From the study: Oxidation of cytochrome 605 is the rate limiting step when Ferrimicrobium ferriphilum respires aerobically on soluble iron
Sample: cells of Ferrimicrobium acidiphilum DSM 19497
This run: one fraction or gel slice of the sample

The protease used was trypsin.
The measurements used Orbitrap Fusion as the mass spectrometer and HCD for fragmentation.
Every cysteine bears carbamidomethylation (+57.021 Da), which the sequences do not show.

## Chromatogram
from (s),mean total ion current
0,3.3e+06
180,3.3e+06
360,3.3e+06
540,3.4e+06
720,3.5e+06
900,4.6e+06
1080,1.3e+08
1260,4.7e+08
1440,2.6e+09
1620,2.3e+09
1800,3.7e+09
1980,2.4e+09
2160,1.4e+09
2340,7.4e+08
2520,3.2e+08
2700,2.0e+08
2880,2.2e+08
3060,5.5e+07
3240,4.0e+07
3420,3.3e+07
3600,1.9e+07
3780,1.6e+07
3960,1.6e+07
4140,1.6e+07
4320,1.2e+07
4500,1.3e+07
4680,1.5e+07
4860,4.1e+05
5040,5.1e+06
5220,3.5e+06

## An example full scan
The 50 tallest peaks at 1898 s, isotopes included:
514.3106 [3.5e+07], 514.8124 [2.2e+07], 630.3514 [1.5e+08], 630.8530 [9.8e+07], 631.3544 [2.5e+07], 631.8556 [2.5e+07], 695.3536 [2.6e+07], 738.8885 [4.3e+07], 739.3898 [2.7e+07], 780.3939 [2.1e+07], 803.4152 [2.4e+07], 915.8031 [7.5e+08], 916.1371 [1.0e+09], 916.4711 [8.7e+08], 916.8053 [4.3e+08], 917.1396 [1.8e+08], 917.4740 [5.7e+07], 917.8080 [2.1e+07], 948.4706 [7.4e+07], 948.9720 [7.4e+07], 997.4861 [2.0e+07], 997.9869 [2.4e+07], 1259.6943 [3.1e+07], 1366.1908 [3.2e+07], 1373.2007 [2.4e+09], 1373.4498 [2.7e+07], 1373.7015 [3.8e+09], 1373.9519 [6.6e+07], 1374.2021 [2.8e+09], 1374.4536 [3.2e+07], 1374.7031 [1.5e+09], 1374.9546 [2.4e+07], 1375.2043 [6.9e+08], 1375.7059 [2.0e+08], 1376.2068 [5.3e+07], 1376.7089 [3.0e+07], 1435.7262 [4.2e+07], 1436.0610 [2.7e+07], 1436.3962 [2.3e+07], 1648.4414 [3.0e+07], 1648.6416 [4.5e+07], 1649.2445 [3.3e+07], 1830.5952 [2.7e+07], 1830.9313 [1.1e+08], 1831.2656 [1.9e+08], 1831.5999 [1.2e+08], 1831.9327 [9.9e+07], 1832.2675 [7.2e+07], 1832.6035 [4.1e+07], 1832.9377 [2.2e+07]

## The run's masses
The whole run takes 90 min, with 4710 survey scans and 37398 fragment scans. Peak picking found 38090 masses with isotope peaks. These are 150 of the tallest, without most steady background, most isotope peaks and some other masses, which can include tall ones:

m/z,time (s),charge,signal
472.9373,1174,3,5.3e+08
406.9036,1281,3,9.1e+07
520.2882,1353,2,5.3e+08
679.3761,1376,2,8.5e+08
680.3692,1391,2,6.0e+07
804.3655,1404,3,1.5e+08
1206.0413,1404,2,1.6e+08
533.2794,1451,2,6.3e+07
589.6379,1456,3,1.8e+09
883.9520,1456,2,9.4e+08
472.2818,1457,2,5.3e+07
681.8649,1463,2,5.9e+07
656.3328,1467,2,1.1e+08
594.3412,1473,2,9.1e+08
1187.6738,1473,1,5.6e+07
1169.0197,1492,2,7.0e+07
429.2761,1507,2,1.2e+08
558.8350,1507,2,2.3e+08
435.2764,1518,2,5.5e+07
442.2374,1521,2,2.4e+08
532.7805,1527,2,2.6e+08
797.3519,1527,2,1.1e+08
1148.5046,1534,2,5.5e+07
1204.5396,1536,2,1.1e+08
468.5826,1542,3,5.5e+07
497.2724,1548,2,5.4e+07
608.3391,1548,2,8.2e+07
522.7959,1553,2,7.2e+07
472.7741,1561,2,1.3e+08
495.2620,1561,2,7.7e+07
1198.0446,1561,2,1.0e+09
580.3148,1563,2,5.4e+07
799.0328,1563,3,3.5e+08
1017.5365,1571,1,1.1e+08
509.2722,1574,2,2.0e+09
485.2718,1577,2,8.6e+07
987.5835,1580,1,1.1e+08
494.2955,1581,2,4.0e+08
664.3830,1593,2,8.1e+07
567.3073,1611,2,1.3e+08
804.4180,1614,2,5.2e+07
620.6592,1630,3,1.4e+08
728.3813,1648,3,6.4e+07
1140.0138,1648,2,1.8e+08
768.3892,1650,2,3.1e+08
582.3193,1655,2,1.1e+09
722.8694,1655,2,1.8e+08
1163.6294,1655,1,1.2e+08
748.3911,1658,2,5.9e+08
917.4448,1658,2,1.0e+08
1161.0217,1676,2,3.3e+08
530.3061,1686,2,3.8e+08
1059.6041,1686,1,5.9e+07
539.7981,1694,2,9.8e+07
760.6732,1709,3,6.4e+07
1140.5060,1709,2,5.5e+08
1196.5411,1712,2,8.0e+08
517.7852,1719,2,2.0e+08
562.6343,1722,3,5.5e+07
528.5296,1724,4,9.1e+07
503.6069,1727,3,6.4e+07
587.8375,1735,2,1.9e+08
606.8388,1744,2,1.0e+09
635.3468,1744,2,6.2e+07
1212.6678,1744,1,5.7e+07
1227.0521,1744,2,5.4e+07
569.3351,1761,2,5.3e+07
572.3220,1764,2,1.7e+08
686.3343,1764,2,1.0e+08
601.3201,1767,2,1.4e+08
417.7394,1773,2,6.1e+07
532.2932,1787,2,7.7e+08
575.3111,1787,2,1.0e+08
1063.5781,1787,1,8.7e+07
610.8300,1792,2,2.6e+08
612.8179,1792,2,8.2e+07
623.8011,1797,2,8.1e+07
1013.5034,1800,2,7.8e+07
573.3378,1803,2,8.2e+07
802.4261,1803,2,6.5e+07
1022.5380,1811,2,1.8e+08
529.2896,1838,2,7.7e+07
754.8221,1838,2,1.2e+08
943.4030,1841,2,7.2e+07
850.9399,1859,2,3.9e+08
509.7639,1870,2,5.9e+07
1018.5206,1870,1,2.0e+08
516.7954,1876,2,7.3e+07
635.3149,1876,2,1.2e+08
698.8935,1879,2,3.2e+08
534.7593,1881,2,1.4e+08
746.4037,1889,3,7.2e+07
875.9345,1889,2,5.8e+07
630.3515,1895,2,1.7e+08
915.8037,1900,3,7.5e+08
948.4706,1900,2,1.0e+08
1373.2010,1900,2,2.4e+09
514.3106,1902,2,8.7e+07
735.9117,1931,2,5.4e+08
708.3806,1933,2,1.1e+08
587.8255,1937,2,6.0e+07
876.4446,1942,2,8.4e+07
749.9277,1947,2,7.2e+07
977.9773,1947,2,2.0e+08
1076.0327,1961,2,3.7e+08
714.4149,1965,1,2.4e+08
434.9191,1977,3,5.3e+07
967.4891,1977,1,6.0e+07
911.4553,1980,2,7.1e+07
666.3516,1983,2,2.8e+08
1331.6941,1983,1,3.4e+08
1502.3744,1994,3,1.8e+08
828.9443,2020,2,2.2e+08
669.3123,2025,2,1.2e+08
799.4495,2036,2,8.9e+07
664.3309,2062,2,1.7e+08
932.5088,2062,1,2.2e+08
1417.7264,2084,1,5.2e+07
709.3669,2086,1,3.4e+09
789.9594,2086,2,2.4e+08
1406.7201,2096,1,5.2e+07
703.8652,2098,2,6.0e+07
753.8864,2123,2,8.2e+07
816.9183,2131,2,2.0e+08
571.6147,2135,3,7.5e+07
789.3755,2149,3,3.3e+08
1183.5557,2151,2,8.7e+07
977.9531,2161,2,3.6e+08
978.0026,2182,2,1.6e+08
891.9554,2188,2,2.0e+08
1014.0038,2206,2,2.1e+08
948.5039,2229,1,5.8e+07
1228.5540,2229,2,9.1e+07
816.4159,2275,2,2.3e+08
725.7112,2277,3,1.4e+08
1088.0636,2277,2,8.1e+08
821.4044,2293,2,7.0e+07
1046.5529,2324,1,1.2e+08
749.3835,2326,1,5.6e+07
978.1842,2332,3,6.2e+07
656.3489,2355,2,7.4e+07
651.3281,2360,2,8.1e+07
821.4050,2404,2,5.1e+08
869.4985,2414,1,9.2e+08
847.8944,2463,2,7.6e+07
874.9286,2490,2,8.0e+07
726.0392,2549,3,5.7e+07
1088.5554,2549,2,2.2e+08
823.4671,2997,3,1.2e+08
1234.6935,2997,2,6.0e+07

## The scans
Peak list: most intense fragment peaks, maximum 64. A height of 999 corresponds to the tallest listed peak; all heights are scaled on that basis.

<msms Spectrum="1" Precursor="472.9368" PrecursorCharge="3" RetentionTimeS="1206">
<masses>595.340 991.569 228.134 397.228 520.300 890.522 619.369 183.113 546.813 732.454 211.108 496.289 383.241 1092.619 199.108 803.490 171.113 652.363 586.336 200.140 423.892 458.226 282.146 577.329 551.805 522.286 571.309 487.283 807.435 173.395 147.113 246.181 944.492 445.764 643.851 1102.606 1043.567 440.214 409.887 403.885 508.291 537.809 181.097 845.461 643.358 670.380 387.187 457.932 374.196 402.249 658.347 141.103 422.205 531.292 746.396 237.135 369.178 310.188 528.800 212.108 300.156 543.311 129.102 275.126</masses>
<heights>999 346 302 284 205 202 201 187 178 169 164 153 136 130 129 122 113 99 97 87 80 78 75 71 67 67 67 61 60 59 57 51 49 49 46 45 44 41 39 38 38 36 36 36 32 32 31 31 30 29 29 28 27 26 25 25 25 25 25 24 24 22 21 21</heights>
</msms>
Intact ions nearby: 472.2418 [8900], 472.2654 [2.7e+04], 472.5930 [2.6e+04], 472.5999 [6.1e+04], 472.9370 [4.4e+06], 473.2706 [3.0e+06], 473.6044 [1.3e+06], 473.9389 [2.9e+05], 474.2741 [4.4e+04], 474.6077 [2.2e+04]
Marked peaks:
y1	147.113
y2	246.181
y3	383.241
y4	520.300
y5	619.369
y5++	310.188
y6	732.454
y7	803.490
y7++	402.249
y8	890.522
y8++	445.764
y9	991.569
y9++	496.289
y10	1092.619
y10++	546.813
y11++	595.340
y11+++	397.228
y12++	652.363
b2	228.134
y1-H2O	129.102
y9-H2O++	487.283
y10-H2O++	537.809
y11-H2O++	586.336
y12-H2O++	643.358
y12-NH3++	643.851
b2-NH3	211.108
a2	200.140
int(PT-CO)	171.113
int(PT-H2O)	181.097
int(PT)	199.108
int(VH)	237.135
int(HH)	275.126
int(PTT-H2O)	282.146
int(PTT)	300.156
int(VHH)	374.196
int(PTTS)	387.187
int(PTTSA)	458.226
int(PTTSAI)	571.309
Suggested sequence: INPTTSAIVHHVK, very high
From: NADH-quinone oxidoreductase subunit M (nuoM, A0A0D8FWL1)

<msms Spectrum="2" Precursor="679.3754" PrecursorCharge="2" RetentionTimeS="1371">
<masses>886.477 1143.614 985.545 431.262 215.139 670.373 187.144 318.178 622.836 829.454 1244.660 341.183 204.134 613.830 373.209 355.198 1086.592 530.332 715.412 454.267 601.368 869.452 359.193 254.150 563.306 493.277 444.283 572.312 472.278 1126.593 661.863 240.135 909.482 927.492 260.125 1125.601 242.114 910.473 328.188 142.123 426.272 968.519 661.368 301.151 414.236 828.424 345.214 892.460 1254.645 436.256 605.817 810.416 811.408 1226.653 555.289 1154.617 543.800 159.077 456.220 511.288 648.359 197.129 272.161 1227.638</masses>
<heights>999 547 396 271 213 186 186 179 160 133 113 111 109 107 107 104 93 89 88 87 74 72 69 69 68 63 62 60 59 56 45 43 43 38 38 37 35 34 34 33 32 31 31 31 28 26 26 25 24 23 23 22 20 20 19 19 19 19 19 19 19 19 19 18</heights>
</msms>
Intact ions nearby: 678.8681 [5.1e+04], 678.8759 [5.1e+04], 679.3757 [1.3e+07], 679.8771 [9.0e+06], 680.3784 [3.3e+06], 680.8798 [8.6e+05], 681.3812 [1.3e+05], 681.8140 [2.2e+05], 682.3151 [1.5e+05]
Marked peaks:
y2	204.134
y3	318.178
y4	431.262
y5	530.332
y6	601.368
y7	715.412
y8	829.454
y9	886.477
y10	985.545
y10++	493.277
y11	1086.592
y11++	543.800
y12	1143.614
y12++	572.312
y13	1244.660
y13++	622.836
b2	215.139
b3	272.161
b4	373.209
b5	472.278
b9	828.424
b10	927.492
b12	1154.617
y3-NH3	301.151
y4-NH3	414.236
y9-NH3	869.452
y10-NH3	968.519
y12-H2O	1125.601
y12-NH3	1126.593
y12-H2O++	563.306
y13-H2O	1226.653
y13-NH3	1227.638
y13-H2O++	613.830
b2-H2O	197.129
b3-H2O	254.150
b4-H2O	355.198
b5-H2O	454.267
b6-H2O	511.288
b9-H2O	810.416
b10-H2O	909.482
b10-NH3	910.473
a2	187.144
a4	345.214
a5	444.283
parent-H2O++	670.373
int(TG)	159.077
int(TGT-H2O)	242.114
int(TGT)	260.125
int(TGTV)	359.193
Suggested sequence: ITGTVGNNAVLNGK, very high
From: Uncharacterized protein (FEAC_24950, A0A0D8FU75)

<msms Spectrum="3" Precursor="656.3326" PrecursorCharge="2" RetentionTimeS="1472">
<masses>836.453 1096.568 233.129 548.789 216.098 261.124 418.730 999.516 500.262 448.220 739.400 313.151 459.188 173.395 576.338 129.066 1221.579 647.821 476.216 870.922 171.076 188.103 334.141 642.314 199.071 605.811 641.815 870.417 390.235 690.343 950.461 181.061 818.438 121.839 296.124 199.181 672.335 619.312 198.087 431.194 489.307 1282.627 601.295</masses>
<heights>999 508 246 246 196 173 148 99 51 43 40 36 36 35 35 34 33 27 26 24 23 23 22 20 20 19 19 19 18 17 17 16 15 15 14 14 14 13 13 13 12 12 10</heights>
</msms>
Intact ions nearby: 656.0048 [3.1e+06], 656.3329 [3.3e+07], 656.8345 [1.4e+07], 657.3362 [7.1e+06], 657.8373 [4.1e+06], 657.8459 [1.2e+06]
Marked peaks:
y4	390.235
y5	489.307
y6	576.338
y7	739.400
y8	836.453
y8++	418.730
y9	999.516
y9++	500.262
y10	1096.568
y10++	548.789
y11++	605.811
b2	216.098
b3	313.151
b4	476.216
y8-H2O	818.438
b2-H2O	198.087
b2-NH3	199.071
b3-NH3	296.124
b4-NH3	459.188
a2	188.103
a4	448.220
parent-NH3++	647.821
int(PY-CO)	233.129
int(PY)	261.124
int(PYSVTA)	619.312
Suggested sequence: TNPYPYSVTAAK, very high
From: Periplasmic oligopeptide-binding protein (oppA, A0A0D8FXN5)

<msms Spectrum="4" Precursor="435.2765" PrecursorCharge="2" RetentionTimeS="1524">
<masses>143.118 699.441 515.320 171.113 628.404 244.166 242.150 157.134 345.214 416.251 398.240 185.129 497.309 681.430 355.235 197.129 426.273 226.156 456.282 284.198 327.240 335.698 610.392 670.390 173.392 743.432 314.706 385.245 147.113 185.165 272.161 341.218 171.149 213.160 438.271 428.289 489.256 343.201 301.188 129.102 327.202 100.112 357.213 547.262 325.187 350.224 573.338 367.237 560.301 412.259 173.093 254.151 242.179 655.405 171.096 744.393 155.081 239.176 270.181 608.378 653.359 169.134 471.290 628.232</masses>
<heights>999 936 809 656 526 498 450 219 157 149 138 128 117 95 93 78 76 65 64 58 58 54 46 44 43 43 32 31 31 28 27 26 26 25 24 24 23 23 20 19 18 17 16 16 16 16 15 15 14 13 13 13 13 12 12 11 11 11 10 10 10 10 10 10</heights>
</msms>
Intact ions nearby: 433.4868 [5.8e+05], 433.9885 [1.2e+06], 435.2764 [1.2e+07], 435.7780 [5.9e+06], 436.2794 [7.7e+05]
Marked peaks:
y1	147.113
y2	244.166
y3	345.214
y4	416.251
y5	515.320
y6	628.404
y6++	314.706
y7	699.441
y7++	350.224
b2	171.113
b3	242.150
b4	355.235
y1-H2O	129.102
y2-H2O	226.156
y3-H2O	327.202
y4-H2O	398.240
y5-H2O	497.309
y6-H2O	610.392
y7-H2O	681.430
y7-H2O++	341.218
b7-H2O	608.378
a2	143.118
a4	327.240
parent-H2O++	426.273
int(AT-H2O)	155.081
int(LA-CO)	157.134
int(AT)	173.093
int(LA)	185.129
int(IV-CO)	185.165
int(IV)	213.160
int(VAT-H2O)	254.151
int(VAT)	272.161
int(AIV)	284.198
int(IVAT)	385.245
Suggested sequence: GLAIVATPK, very high
From: Large ribosomal subunit protein bL9 (rplI, A0A0D8FVP4)

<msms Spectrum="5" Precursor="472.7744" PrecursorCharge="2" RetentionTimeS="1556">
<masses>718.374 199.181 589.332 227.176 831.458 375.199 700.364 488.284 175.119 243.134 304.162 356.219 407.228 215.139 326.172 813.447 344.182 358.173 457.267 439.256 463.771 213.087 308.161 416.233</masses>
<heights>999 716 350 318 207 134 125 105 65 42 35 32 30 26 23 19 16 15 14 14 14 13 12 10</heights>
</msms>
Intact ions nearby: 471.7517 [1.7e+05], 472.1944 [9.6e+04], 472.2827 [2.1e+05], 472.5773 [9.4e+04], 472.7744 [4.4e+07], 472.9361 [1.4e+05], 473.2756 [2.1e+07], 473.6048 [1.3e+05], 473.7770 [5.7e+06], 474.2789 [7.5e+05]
Marked peaks:
y1	175.119
y2	304.162
y3	375.199
y4	488.284
y5	589.332
y6	718.374
y7	831.458
y7++	416.233
b2	227.176
b3	356.219
b4	457.267
y3-NH3	358.173
y6-H2O	700.364
y7-H2O	813.447
y7-H2O++	407.228
b4-H2O	439.256
a2	199.181
parent-H2O++	463.771
int(TL)	215.139
int(LE)	243.134
int(LET-H2O)	326.172
int(LET)	344.182
Suggested sequence: LLETLAER, very high
From: Putative dihydroneopterin aldolase (folB, A0A0D8FUL9)

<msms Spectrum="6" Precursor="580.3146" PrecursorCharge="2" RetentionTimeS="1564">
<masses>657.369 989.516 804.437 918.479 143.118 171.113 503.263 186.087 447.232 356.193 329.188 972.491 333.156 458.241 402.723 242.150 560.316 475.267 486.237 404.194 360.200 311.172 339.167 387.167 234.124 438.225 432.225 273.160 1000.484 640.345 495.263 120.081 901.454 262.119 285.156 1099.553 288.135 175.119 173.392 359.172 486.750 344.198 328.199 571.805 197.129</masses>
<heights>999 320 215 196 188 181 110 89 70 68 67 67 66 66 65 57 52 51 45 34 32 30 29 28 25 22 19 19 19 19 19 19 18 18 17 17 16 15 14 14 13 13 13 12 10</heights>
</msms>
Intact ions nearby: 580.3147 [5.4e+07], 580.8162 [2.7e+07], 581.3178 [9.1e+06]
Marked peaks:
y1	175.119
y3	360.200
y4	447.232
y5	560.316
y6	657.369
y6++	329.188
y7	804.437
y7++	402.723
y8	918.479
y9	989.516
y9++	495.263
b2	171.113
b3	242.150
b4	356.193
b5	503.263
y6-NH3	640.345
y8-NH3	901.454
y9-NH3	972.491
y9-NH3++	486.750
b4-NH3	339.167
b5-NH3	486.237
a2	143.118
a4	328.199
a5	475.267
parent-NH3++	571.805
int(AN)	186.087
int(NF-CO)	234.124
int(NF)	262.119
int(VAN)	285.156
int(ANF)	333.156
int(NFP)	359.172
int(VANF)	432.225
immonium F	120.081
Suggested sequence: AVANFPISGQR, very high
From: Fumarate hydratase class II (fumC, A0A0D8FX52)

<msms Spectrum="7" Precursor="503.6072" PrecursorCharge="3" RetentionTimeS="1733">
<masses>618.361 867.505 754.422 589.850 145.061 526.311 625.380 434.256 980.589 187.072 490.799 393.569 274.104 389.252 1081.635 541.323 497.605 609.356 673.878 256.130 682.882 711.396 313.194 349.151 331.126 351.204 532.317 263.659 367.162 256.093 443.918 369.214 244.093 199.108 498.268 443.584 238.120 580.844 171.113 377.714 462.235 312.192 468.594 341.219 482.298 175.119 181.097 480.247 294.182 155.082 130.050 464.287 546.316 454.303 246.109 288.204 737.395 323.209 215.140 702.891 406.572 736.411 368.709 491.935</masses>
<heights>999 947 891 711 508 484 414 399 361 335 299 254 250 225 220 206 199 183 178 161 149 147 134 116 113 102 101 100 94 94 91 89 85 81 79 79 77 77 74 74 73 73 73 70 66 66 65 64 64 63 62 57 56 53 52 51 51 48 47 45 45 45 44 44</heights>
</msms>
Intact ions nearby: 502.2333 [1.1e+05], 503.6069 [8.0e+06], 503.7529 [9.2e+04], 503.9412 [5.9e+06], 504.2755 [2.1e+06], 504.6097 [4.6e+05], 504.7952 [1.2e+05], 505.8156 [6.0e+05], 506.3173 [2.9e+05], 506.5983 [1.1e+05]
Marked peaks:
y1	175.119
y2	288.204
y3	389.252
y4	526.311
y4++	263.659
y5	625.380
y5++	313.194
y6	754.422
y6++	377.714
y7	867.505
y7++	434.256
y8	980.589
y8++	490.799
y9	1081.635
y9++	541.323
y10++	589.850
y11++	618.361
y12++	682.882
y13++	711.396
b2	145.061
b3	274.104
b4	331.126
y6-H2O	736.411
y6-H2O++	368.709
y9-H2O++	532.317
y10-H2O++	580.844
y11-H2O++	609.356
y12-H2O++	673.878
b3-H2O	256.093
a3	246.109
parent-H2O+++	497.605
int(GP)	155.082
int(PT-CO)	171.113
int(PT-H2O)	181.097
int(GE)	187.072
int(PT)	199.108
int(TL)	215.140
int(GPT-H2O)	238.120
int(GEG)	244.093
int(GPT)	256.130
int(PTL-H2O)	294.182
int(PTL)	312.192
int(GPTL)	369.214
Suggested sequence: SGEGPTLLEVHTLR, very high
From: Acetoin:2,6-dichlorophenolindophenol oxidoreductase subunit alpha (acoA1, A0A0D8FWC0)

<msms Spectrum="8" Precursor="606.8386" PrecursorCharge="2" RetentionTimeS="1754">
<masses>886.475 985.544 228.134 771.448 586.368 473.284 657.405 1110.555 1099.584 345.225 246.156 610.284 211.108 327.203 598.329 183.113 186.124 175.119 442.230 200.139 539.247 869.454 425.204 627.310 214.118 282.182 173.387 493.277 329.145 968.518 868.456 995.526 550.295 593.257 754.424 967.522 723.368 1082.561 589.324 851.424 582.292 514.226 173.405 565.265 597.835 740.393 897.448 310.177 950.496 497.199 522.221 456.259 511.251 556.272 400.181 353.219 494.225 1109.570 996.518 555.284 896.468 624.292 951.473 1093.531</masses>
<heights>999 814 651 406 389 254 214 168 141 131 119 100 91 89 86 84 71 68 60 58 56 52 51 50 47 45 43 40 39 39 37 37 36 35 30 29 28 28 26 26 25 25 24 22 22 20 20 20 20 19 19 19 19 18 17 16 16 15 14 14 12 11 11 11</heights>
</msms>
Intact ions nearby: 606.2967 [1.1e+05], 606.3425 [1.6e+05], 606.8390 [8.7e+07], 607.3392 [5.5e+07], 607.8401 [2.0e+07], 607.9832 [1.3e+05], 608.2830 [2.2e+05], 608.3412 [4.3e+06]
Marked peaks:
y1	175.119
y2	246.156
y3	345.225
y4	473.284
y5	586.368
y6	657.405
y7	771.448
y8	886.475
y9	985.544
y9++	493.277
y10	1099.584
y10++	550.295
b2	228.134
b3	327.203
b4	442.230
b5	556.272
b6	627.310
b7	740.393
b8	868.456
b9	967.522
y4-NH3	456.259
y7-NH3	754.424
y8-NH3	869.454
y9-NH3	968.518
y10-NH3	1082.561
b2-NH3	211.108
b3-NH3	310.177
b4-NH3	425.204
b5-NH3	539.247
b6-NH3	610.284
b7-NH3	723.368
b8-NH3	851.424
b9-NH3	950.496
a2	200.139
parent-H2O++	597.835
parent-NH3++	598.329
int(NV-CO)	186.124
int(NV)	214.118
int(NVD)	329.145
int(VDNA)	400.181
Suggested sequence: LNVDNALQVAR, very high
From: Thioredoxin (trxA2, A0A0D8FT52)

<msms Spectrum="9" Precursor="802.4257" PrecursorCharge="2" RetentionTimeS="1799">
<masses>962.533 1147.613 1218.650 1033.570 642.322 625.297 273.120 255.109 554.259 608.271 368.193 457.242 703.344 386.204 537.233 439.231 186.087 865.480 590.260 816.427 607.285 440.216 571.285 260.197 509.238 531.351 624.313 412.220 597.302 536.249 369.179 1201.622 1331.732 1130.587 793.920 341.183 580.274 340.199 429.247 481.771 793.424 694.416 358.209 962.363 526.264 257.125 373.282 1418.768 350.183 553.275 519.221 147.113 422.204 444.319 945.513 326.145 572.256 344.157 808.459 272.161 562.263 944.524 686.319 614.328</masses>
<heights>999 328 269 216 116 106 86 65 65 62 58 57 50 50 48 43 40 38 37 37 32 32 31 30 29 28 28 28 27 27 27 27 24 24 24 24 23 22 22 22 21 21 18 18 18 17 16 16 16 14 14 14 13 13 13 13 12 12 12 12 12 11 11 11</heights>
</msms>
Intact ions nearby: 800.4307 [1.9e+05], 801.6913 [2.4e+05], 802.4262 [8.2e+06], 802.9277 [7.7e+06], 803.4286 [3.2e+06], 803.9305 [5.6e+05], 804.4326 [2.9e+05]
Marked peaks:
y1	147.113
y2	260.197
y3	373.282
y4	444.319
y5	531.351
y6	694.416
y7	808.459
y8	865.480
y9	962.533
y9++	481.771
y10	1033.570
y11	1147.613
y12	1218.650
y13	1331.732
y14	1418.768
b2	186.087
b3	273.120
b4	386.204
b5	457.242
b6	571.285
b7	642.322
y9-H2O	944.524
y9-NH3	945.513
y11-NH3	1130.587
y12-NH3	1201.622
b3-H2O	255.109
b4-H2O	368.193
b4-NH3	369.179
b5-H2O	439.231
b5-NH3	440.216
b6-H2O	553.275
b6-NH3	554.259
b7-H2O	624.313
b7-NH3	625.297
a4	358.209
a5	429.247
a7	614.328
parent-H2O++	793.424
parent-NH3++	793.920
int(ANA)	257.125
int(SLA)	272.161
int(PGNYS)	519.221
int(PGNYSA)	590.260
Suggested sequence: ANSLANAPGNYSAIIK, very high
From: Penicillin-binding protein A (pbpA, A0A0D8FUB7)

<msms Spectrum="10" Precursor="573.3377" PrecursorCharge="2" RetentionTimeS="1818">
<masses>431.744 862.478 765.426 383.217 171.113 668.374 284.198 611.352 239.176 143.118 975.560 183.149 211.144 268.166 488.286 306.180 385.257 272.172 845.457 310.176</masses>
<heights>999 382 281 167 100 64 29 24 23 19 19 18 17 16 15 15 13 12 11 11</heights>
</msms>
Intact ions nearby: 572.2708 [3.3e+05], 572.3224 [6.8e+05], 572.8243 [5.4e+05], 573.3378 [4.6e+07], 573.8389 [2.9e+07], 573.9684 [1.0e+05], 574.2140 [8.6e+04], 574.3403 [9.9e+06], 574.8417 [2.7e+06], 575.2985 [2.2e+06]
Marked peaks:
y2	272.172
y3	385.257
y5	611.352
y5++	306.180
y6	668.374
y7	765.426
y7++	383.217
y8	862.478
y8++	431.744
y9	975.560
y9++	488.286
b2	171.113
b3	284.198
y8-NH3	845.457
a2	143.118
int(LP-CO)	183.149
int(LP)	211.144
Suggested sequence: VALPPGPELPR, very high
From: Ycf48-like protein (hcf1361, A0A0D8FWB3)

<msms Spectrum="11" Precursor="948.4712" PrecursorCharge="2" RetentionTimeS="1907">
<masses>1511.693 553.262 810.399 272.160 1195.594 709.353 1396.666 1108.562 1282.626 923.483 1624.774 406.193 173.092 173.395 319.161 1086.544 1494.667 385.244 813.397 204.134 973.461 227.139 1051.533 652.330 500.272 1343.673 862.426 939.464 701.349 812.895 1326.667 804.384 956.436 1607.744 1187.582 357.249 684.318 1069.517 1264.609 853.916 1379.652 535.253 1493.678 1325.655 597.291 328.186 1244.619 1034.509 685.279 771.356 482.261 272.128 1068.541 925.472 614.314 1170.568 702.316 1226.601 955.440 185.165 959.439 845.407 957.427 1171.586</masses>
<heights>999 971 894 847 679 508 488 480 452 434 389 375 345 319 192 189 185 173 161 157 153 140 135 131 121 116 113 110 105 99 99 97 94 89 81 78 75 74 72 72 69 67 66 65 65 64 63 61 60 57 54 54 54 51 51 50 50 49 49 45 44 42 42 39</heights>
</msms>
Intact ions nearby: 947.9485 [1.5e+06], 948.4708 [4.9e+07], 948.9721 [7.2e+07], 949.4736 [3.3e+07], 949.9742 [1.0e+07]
Marked peaks:
y2	204.134
y3	319.161
y4	406.193
y5	553.262
y6	652.330
y7	709.353
y8	810.399
y9	923.483
y10	1051.533
y11	1108.562
y12	1195.594
y13	1282.626
y14	1396.666
y15	1511.693
y16	1624.774
y16++	812.895
y17++	862.426
b2	173.092
b3	272.160
b4	385.244
b5	500.272
b6	614.314
b7	701.349
b9	845.407
b10	973.461
b11	1086.544
b12	1187.582
b13	1244.619
b14	1343.673
y5-H2O	535.253
y10-NH3	1034.509
y13-H2O	1264.609
y14-NH3	1379.652
y15-H2O	1493.678
y15-NH3	1494.667
y16-NH3	1607.744
y16-NH3++	804.384
y17-NH3++	853.916
b5-H2O	482.261
b6-NH3	597.291
b7-NH3	684.318
b8-NH3	771.356
b10-H2O	955.440
b10-NH3	956.436
b11-H2O	1068.541
b11-NH3	1069.517
b12-NH3	1170.568
b13-H2O	1226.601
a4	357.249
parent-H2O++	939.464
int(VID)	328.186
y16++ isotope	813.397
Suggested sequence: TAVIDNSSGQITGVFSN[+0.9840]GK, very high
From: ATP-dependent zinc metalloprotease FtsH (ftsH1, A0A0D8FZ00)

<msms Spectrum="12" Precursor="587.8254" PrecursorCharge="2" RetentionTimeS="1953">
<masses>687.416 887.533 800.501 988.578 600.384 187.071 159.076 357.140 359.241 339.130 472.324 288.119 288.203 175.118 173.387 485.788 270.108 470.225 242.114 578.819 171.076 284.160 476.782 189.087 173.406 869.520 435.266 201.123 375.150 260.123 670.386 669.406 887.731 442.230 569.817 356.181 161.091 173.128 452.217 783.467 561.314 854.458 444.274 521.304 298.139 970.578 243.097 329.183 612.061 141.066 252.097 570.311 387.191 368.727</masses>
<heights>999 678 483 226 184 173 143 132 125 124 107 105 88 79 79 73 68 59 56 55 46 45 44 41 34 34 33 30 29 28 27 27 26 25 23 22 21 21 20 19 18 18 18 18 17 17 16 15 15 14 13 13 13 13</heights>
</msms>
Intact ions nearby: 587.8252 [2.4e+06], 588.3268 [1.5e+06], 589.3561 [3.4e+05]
Marked peaks:
y1	175.118
y2	288.203
y3	359.241
y4	472.324
y5	600.384
y6	687.416
y7	800.501
y8	887.533
y8++	444.274
y9	988.578
b2	187.071
b3	288.119
b4	375.150
y6-H2O	669.406
y6-NH3	670.386
y7-NH3	783.467
y8-H2O	869.520
y8-H2O++	435.266
y9-H2O	970.578
y9-H2O++	485.788
y10-H2O++	521.304
b3-H2O	270.108
b4-H2O	357.140
b5-H2O	470.225
a2	159.076
a3	260.123
parent-H2O++	578.819
int(TS-CO)	161.091
int(TS-H2O)	171.076
int(SL-CO)	173.128
int(TS)	189.087
int(SL)	201.123
int(LSQ)	329.183
Suggested sequence: N[+0.9840]ATSLSQLALR, very high
From: Leucine-specific-binding protein (livK, A0A0D8FQH3)

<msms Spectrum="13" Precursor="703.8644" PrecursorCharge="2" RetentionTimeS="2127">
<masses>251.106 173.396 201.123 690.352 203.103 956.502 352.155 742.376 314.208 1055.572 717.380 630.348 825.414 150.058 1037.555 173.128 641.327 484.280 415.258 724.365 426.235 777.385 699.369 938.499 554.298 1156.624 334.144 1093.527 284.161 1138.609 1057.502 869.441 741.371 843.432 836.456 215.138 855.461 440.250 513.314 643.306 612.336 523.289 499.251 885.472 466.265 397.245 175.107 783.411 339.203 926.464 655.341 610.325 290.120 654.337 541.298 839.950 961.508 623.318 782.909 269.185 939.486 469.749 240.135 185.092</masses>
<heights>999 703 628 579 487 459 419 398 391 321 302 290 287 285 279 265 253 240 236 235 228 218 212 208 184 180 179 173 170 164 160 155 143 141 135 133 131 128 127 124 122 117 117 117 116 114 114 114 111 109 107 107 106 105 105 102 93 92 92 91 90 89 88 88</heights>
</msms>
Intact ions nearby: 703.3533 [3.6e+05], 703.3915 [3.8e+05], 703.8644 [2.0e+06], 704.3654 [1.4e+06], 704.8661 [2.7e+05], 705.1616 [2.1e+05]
Marked peaks:
y1	150.058
y2	251.106
y3	352.155
y7	690.352
y8	777.385
y12	1093.527
b2	201.123
b3	314.208
b4	415.258
b7	630.348
b8	717.380
b10	885.472
b11	956.502
b12	1055.572
b13	1156.624
y3-H2O	334.144
b4-H2O	397.245
b5-H2O	484.280
b6-H2O	541.298
b7-H2O	612.336
b8-H2O	699.369
b11-H2O	938.499
b13-H2O	1138.609
a2	173.128
int(TT-CO)	175.107
int(SP)	185.092
int(TT)	203.103
int(IT)	215.138
int(PAA)	240.135
int(PAAV)	339.203
int(PAAVT)	440.250
Suggested sequence: SLITSGASPAAVTTM, very high
From: Putative ABC transporter-binding protein (FEAC_27220, A0A0D8FQH5)

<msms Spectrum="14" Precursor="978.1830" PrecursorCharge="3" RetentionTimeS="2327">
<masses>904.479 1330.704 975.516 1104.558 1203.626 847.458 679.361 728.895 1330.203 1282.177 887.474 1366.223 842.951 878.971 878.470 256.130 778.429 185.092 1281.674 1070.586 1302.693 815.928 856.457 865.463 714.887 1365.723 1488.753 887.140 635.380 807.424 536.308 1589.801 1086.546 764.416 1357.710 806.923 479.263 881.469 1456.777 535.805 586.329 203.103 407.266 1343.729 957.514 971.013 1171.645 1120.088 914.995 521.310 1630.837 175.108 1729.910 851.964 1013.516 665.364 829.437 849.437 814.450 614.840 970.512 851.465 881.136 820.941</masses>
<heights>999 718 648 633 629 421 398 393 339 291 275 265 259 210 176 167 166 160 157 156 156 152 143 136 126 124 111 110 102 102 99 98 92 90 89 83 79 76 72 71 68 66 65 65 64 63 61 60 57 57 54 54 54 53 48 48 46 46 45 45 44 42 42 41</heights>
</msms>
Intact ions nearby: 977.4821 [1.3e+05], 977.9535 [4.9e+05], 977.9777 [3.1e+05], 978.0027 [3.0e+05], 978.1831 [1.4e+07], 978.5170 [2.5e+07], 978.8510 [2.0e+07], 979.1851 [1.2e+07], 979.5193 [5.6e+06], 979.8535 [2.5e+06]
Marked peaks:
y3	407.266
y4	536.308
y5	635.380
y7	847.458
y8	904.479
y9	975.516
y10	1104.558
y11	1203.626
y12	1302.693
y14	1488.753
y15	1589.801
y19++	1013.516
y24++	1281.674
y25++	1330.203
y25+++	887.140
y26++	1365.723
b2	203.103
b13	1343.729
b16	1630.837
b16++	815.928
b17	1729.910
b17++	865.463
b18++	914.995
y7-H2O	829.437
y9-H2O	957.514
y9-H2O++	479.263
y10-H2O	1086.546
y16-H2O++	842.951
b2-H2O	185.092
b3-H2O	256.130
b16-H2O++	806.923
b17-H2O++	856.457
b19-H2O++	970.512
b19-NH3++	971.013
a2	175.108
int(PPNLV)	521.310
b16-H2O++ isotope	807.424
y25+++ isotope	887.474
y24++ isotope	1282.177
y25++ isotope	1330.704
y26++ isotope	1366.223
Suggested sequence: TTAPPNLVLGHEITGEVVEAGPDVEFIK, very high
From: Glutathione-independent formaldehyde dehydrogenase (fdhA, A0A0D8FW21)

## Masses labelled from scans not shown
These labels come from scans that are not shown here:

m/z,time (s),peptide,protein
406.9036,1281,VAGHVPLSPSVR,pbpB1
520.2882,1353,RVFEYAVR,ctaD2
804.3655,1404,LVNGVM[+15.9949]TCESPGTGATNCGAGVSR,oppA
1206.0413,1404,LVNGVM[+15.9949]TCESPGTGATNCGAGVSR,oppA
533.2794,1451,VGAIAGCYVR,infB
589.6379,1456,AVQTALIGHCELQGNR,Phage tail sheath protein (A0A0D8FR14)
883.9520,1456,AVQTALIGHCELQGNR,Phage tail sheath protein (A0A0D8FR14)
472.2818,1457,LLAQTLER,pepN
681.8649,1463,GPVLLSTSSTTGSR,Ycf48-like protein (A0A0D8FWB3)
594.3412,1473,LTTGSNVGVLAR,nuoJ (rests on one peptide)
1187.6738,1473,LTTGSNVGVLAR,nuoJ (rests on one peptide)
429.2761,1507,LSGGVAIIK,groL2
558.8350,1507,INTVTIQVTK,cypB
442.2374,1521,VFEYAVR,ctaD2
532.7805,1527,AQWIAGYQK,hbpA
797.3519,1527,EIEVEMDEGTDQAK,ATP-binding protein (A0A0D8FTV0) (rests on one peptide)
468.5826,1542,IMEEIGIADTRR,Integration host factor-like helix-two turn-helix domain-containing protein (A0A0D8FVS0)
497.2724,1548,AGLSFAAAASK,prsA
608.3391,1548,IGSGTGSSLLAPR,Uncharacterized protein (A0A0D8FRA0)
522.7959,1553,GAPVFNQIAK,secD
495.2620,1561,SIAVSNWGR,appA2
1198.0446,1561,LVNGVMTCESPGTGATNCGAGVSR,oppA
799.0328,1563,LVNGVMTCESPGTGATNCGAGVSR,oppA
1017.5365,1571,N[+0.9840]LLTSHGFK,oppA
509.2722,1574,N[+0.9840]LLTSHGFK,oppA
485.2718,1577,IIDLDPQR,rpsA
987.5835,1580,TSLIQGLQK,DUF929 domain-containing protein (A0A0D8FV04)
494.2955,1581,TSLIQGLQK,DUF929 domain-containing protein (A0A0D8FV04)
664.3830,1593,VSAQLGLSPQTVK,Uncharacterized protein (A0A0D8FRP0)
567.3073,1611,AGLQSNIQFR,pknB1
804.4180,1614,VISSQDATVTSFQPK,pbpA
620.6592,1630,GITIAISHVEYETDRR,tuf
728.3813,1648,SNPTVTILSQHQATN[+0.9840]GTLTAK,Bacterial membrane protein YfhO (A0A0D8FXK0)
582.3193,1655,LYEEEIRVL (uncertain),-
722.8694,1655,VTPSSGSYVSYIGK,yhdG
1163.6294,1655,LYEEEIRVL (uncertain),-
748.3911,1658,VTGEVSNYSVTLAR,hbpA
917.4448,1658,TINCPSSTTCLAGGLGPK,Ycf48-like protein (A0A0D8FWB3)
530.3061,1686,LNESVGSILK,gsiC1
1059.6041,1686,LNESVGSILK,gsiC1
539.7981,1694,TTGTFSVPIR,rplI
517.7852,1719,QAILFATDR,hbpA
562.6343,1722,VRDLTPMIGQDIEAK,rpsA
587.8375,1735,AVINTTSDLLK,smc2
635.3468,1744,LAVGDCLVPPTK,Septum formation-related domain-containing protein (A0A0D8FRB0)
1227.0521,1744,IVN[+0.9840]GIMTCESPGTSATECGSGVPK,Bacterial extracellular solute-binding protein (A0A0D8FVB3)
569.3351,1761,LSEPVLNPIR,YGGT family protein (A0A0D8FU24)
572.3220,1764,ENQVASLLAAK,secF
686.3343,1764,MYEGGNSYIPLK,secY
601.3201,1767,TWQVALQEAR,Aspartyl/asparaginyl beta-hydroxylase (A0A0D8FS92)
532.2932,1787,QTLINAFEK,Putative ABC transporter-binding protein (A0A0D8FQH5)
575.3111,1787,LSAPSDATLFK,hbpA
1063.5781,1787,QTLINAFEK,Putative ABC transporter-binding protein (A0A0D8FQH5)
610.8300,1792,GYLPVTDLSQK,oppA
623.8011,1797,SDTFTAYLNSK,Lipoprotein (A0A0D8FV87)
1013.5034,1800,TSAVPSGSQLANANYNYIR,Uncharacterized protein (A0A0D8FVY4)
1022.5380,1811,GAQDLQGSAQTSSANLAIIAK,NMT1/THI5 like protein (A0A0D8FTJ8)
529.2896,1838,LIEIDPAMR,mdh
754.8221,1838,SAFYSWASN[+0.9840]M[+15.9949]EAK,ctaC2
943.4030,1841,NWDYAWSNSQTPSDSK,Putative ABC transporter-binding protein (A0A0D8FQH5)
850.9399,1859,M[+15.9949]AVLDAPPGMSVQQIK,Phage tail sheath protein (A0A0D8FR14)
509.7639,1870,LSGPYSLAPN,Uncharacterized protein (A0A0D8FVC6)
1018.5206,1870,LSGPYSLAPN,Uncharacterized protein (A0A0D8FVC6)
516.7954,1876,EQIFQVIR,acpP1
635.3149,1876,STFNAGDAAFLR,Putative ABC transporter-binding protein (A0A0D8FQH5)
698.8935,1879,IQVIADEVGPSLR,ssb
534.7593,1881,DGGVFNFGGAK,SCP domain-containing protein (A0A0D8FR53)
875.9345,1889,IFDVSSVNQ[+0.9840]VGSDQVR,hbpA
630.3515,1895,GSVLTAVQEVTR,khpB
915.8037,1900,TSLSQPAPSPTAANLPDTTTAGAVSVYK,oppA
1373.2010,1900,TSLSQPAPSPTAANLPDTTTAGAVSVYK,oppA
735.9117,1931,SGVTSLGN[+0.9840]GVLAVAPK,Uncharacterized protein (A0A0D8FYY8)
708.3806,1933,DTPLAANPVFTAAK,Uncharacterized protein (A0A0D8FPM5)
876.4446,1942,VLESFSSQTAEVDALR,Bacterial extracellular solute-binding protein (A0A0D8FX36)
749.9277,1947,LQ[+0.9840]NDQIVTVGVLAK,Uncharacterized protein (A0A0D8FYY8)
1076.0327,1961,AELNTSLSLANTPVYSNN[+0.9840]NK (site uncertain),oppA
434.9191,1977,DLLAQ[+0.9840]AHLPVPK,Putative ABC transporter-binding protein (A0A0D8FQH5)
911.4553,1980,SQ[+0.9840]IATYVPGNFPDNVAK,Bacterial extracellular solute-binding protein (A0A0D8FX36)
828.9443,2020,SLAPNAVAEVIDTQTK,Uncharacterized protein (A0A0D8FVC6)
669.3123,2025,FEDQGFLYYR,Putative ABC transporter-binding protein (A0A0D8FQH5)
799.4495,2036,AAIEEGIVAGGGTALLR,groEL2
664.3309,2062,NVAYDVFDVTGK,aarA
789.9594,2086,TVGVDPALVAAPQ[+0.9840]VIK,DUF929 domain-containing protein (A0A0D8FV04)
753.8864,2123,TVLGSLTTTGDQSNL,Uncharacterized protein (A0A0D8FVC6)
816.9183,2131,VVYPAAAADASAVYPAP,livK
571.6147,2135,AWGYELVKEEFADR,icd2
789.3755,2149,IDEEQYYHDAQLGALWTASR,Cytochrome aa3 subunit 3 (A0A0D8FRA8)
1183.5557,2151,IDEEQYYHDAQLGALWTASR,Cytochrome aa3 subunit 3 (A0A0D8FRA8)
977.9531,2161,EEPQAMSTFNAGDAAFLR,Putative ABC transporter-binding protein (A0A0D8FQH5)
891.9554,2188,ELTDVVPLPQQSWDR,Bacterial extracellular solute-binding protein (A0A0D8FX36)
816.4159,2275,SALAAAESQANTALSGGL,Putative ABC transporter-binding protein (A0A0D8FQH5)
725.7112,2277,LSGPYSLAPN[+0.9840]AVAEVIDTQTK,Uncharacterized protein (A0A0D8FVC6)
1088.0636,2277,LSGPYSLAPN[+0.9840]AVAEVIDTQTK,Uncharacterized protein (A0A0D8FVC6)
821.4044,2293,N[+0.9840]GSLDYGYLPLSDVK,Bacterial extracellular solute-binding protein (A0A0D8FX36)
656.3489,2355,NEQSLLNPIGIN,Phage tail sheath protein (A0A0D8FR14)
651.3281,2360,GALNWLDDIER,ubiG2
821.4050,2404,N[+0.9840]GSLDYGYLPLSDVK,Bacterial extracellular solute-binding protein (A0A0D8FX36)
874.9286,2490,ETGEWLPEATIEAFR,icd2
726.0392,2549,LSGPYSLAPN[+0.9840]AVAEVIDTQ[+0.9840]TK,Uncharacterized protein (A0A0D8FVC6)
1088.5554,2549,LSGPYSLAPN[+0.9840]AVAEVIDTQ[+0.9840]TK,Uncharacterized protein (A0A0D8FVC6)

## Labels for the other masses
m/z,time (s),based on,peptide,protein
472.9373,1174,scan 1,INPTTSAIVHHVK,nuoM
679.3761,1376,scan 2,ITGTVGNNAVLNGK,Uncharacterized protein (A0A0D8FU75)
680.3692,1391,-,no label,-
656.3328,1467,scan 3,TNPYPYSVTAAK,oppA
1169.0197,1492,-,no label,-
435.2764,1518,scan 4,GLAIVATPK,rplI
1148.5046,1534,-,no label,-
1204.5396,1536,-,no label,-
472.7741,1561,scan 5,LLETLAER,folB
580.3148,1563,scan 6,AVANFPISGQR,fumC
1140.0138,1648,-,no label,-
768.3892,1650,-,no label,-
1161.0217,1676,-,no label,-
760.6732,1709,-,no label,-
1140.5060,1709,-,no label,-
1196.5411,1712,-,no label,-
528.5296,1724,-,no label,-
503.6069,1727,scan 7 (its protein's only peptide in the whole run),SGEGPTLLEVHTLR,acoA1 (rests on one peptide)
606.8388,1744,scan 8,LNVDNALQVAR,trxA2
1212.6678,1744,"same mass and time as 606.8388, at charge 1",LNVDNALQVAR,trxA2
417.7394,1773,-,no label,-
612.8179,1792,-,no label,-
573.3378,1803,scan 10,VALPPGPELPR,Ycf48-like protein (A0A0D8FWB3)
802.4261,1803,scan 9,ANSLANAPGNYSAIIK,pbpA
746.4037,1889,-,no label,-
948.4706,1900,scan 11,TAVIDNSSGQITGVFSN[+0.9840]GK,ftsH1
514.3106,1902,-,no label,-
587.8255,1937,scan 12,N[+0.9840]ATSLSQLALR,livK
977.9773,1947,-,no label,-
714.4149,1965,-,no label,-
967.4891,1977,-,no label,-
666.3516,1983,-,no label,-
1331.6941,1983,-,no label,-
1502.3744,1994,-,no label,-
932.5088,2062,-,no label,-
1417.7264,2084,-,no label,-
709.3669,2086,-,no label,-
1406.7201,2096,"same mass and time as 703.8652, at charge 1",SLITSGASPAAVTTM,Putative ABC transporter-binding protein (A0A0D8FQH5)
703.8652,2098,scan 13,SLITSGASPAAVTTM,Putative ABC transporter-binding protein (A0A0D8FQH5)
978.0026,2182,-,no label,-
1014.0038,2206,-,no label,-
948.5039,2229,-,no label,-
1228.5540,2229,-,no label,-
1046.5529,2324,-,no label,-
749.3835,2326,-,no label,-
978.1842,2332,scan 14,TTAPPNLVLGHEITGEVVEAGPDVEFIK,fdhA
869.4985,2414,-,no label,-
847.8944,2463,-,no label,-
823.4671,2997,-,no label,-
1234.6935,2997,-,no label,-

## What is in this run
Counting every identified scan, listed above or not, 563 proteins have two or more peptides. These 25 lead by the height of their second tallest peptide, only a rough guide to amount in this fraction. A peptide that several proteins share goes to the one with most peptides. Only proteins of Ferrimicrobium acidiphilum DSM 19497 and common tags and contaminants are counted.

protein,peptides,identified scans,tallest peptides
"Periplasmic oligopeptide-binding protein (oppA, A0A0D8FXN5)",82,1225,2.4e+09 2.0e+09 1.0e+09
"Phage tail sheath protein (FEAC_28460, A0A0D8FR14)",33,994,1.8e+09 3.9e+08 7.4e+07
"Putative ABC transporter-binding protein (FEAC_27220, A0A0D8FQH5)",31,307,7.7e+08 3.6e+08 2.3e+08
"Heme-binding protein A (hbpA, A0A0D8FTQ9)",29,225,5.9e+08 2.6e+08 2.0e+08
"DUF929 domain-containing protein (FEAC_12650, A0A0D8FV04)",7,72,4.0e+08 2.4e+08 4.8e+06
"Cytochrome c oxidase subunit 1 (ctaD2, A0A0D8FS82)",7,50,5.3e+08 2.4e+08 3.0e+06
"Uncharacterized protein (FEAC_09450, A0A0D8FVC6)",13,228,8.1e+08 2.2e+08 8.2e+07
"Bacterial extracellular solute-binding protein (FEAC_02050, A0A0D8FX36)",15,185,5.1e+08 2.0e+08 8.4e+07
"Chaperonin GroEL (groL2, A0A0D8FWT3)",16,96,1.2e+08 1.2e+08 2.2e+07
"Ycf48-like protein (hcf1361, A0A0D8FWB3)",4,49,1.0e+08 8.2e+07 5.9e+07
"Isocitrate dehydrogenase [NADP] (icd2, A0A0D8FUQ2)",8,82,8.0e+07 7.5e+07 4.9e+07
"Uncharacterized protein (FEAC_00890, A0A0D8FYY8)",6,47,5.4e+08 7.2e+07 1.7e+07
"Leucine-specific-binding protein (livK, A0A0D8FQH3)",27,128,2.0e+08 6.0e+07 2.9e+07
"30S ribosomal protein S1 (rpsA, A0A0D8FSJ1)",10,61,8.6e+07 5.5e+07 2.0e+07
"Large ribosomal subunit protein bL9 (rplI, A0A0D8FVP4)",6,28,9.8e+07 5.5e+07 1.3e+07
"Penicillin-binding protein A (pbpA, A0A0D8FUB7)",9,46,6.5e+07 5.2e+07 1.7e+07
"Putative dihydroneopterin aldolase (folB, A0A0D8FUL9)",5,58,1.3e+08 4.7e+07 9.9e+06
"Thioredoxin (trxA2, A0A0D8FT52)",5,183,1.0e+09 4.5e+07 3.2e+07
"Chaperonin GroEL (groEL2, A0A0D8FX83)",19,280,8.9e+07 4.1e+07 2.9e+07
"Uncharacterized protein (FEAC_18960, A0A0D8FVY4)",7,44,7.8e+07 4.1e+07 2.3e+07
"Aminopeptidase (pepN, A0A0D8FXE1)",11,51,5.3e+07 3.7e+07 2.1e+07
"Acyl carrier protein (acpP1, A0A0D8FWQ1)",3,13,7.3e+07 3.6e+07 5.9e+06
"Chromosome partition protein Smc (smc2, A0A0D8FWG2)",4,28,1.9e+08 3.4e+07 1.9e+07
"Foldase protein PrsA (prsA, A0A0D8FUV8)",13,78,5.4e+07 3.3e+07 2.9e+07
"Uncharacterized protein (FEAC_30370, A0A0D8FPM5)",7,52,1.1e+08 3.2e+07 5.9e+06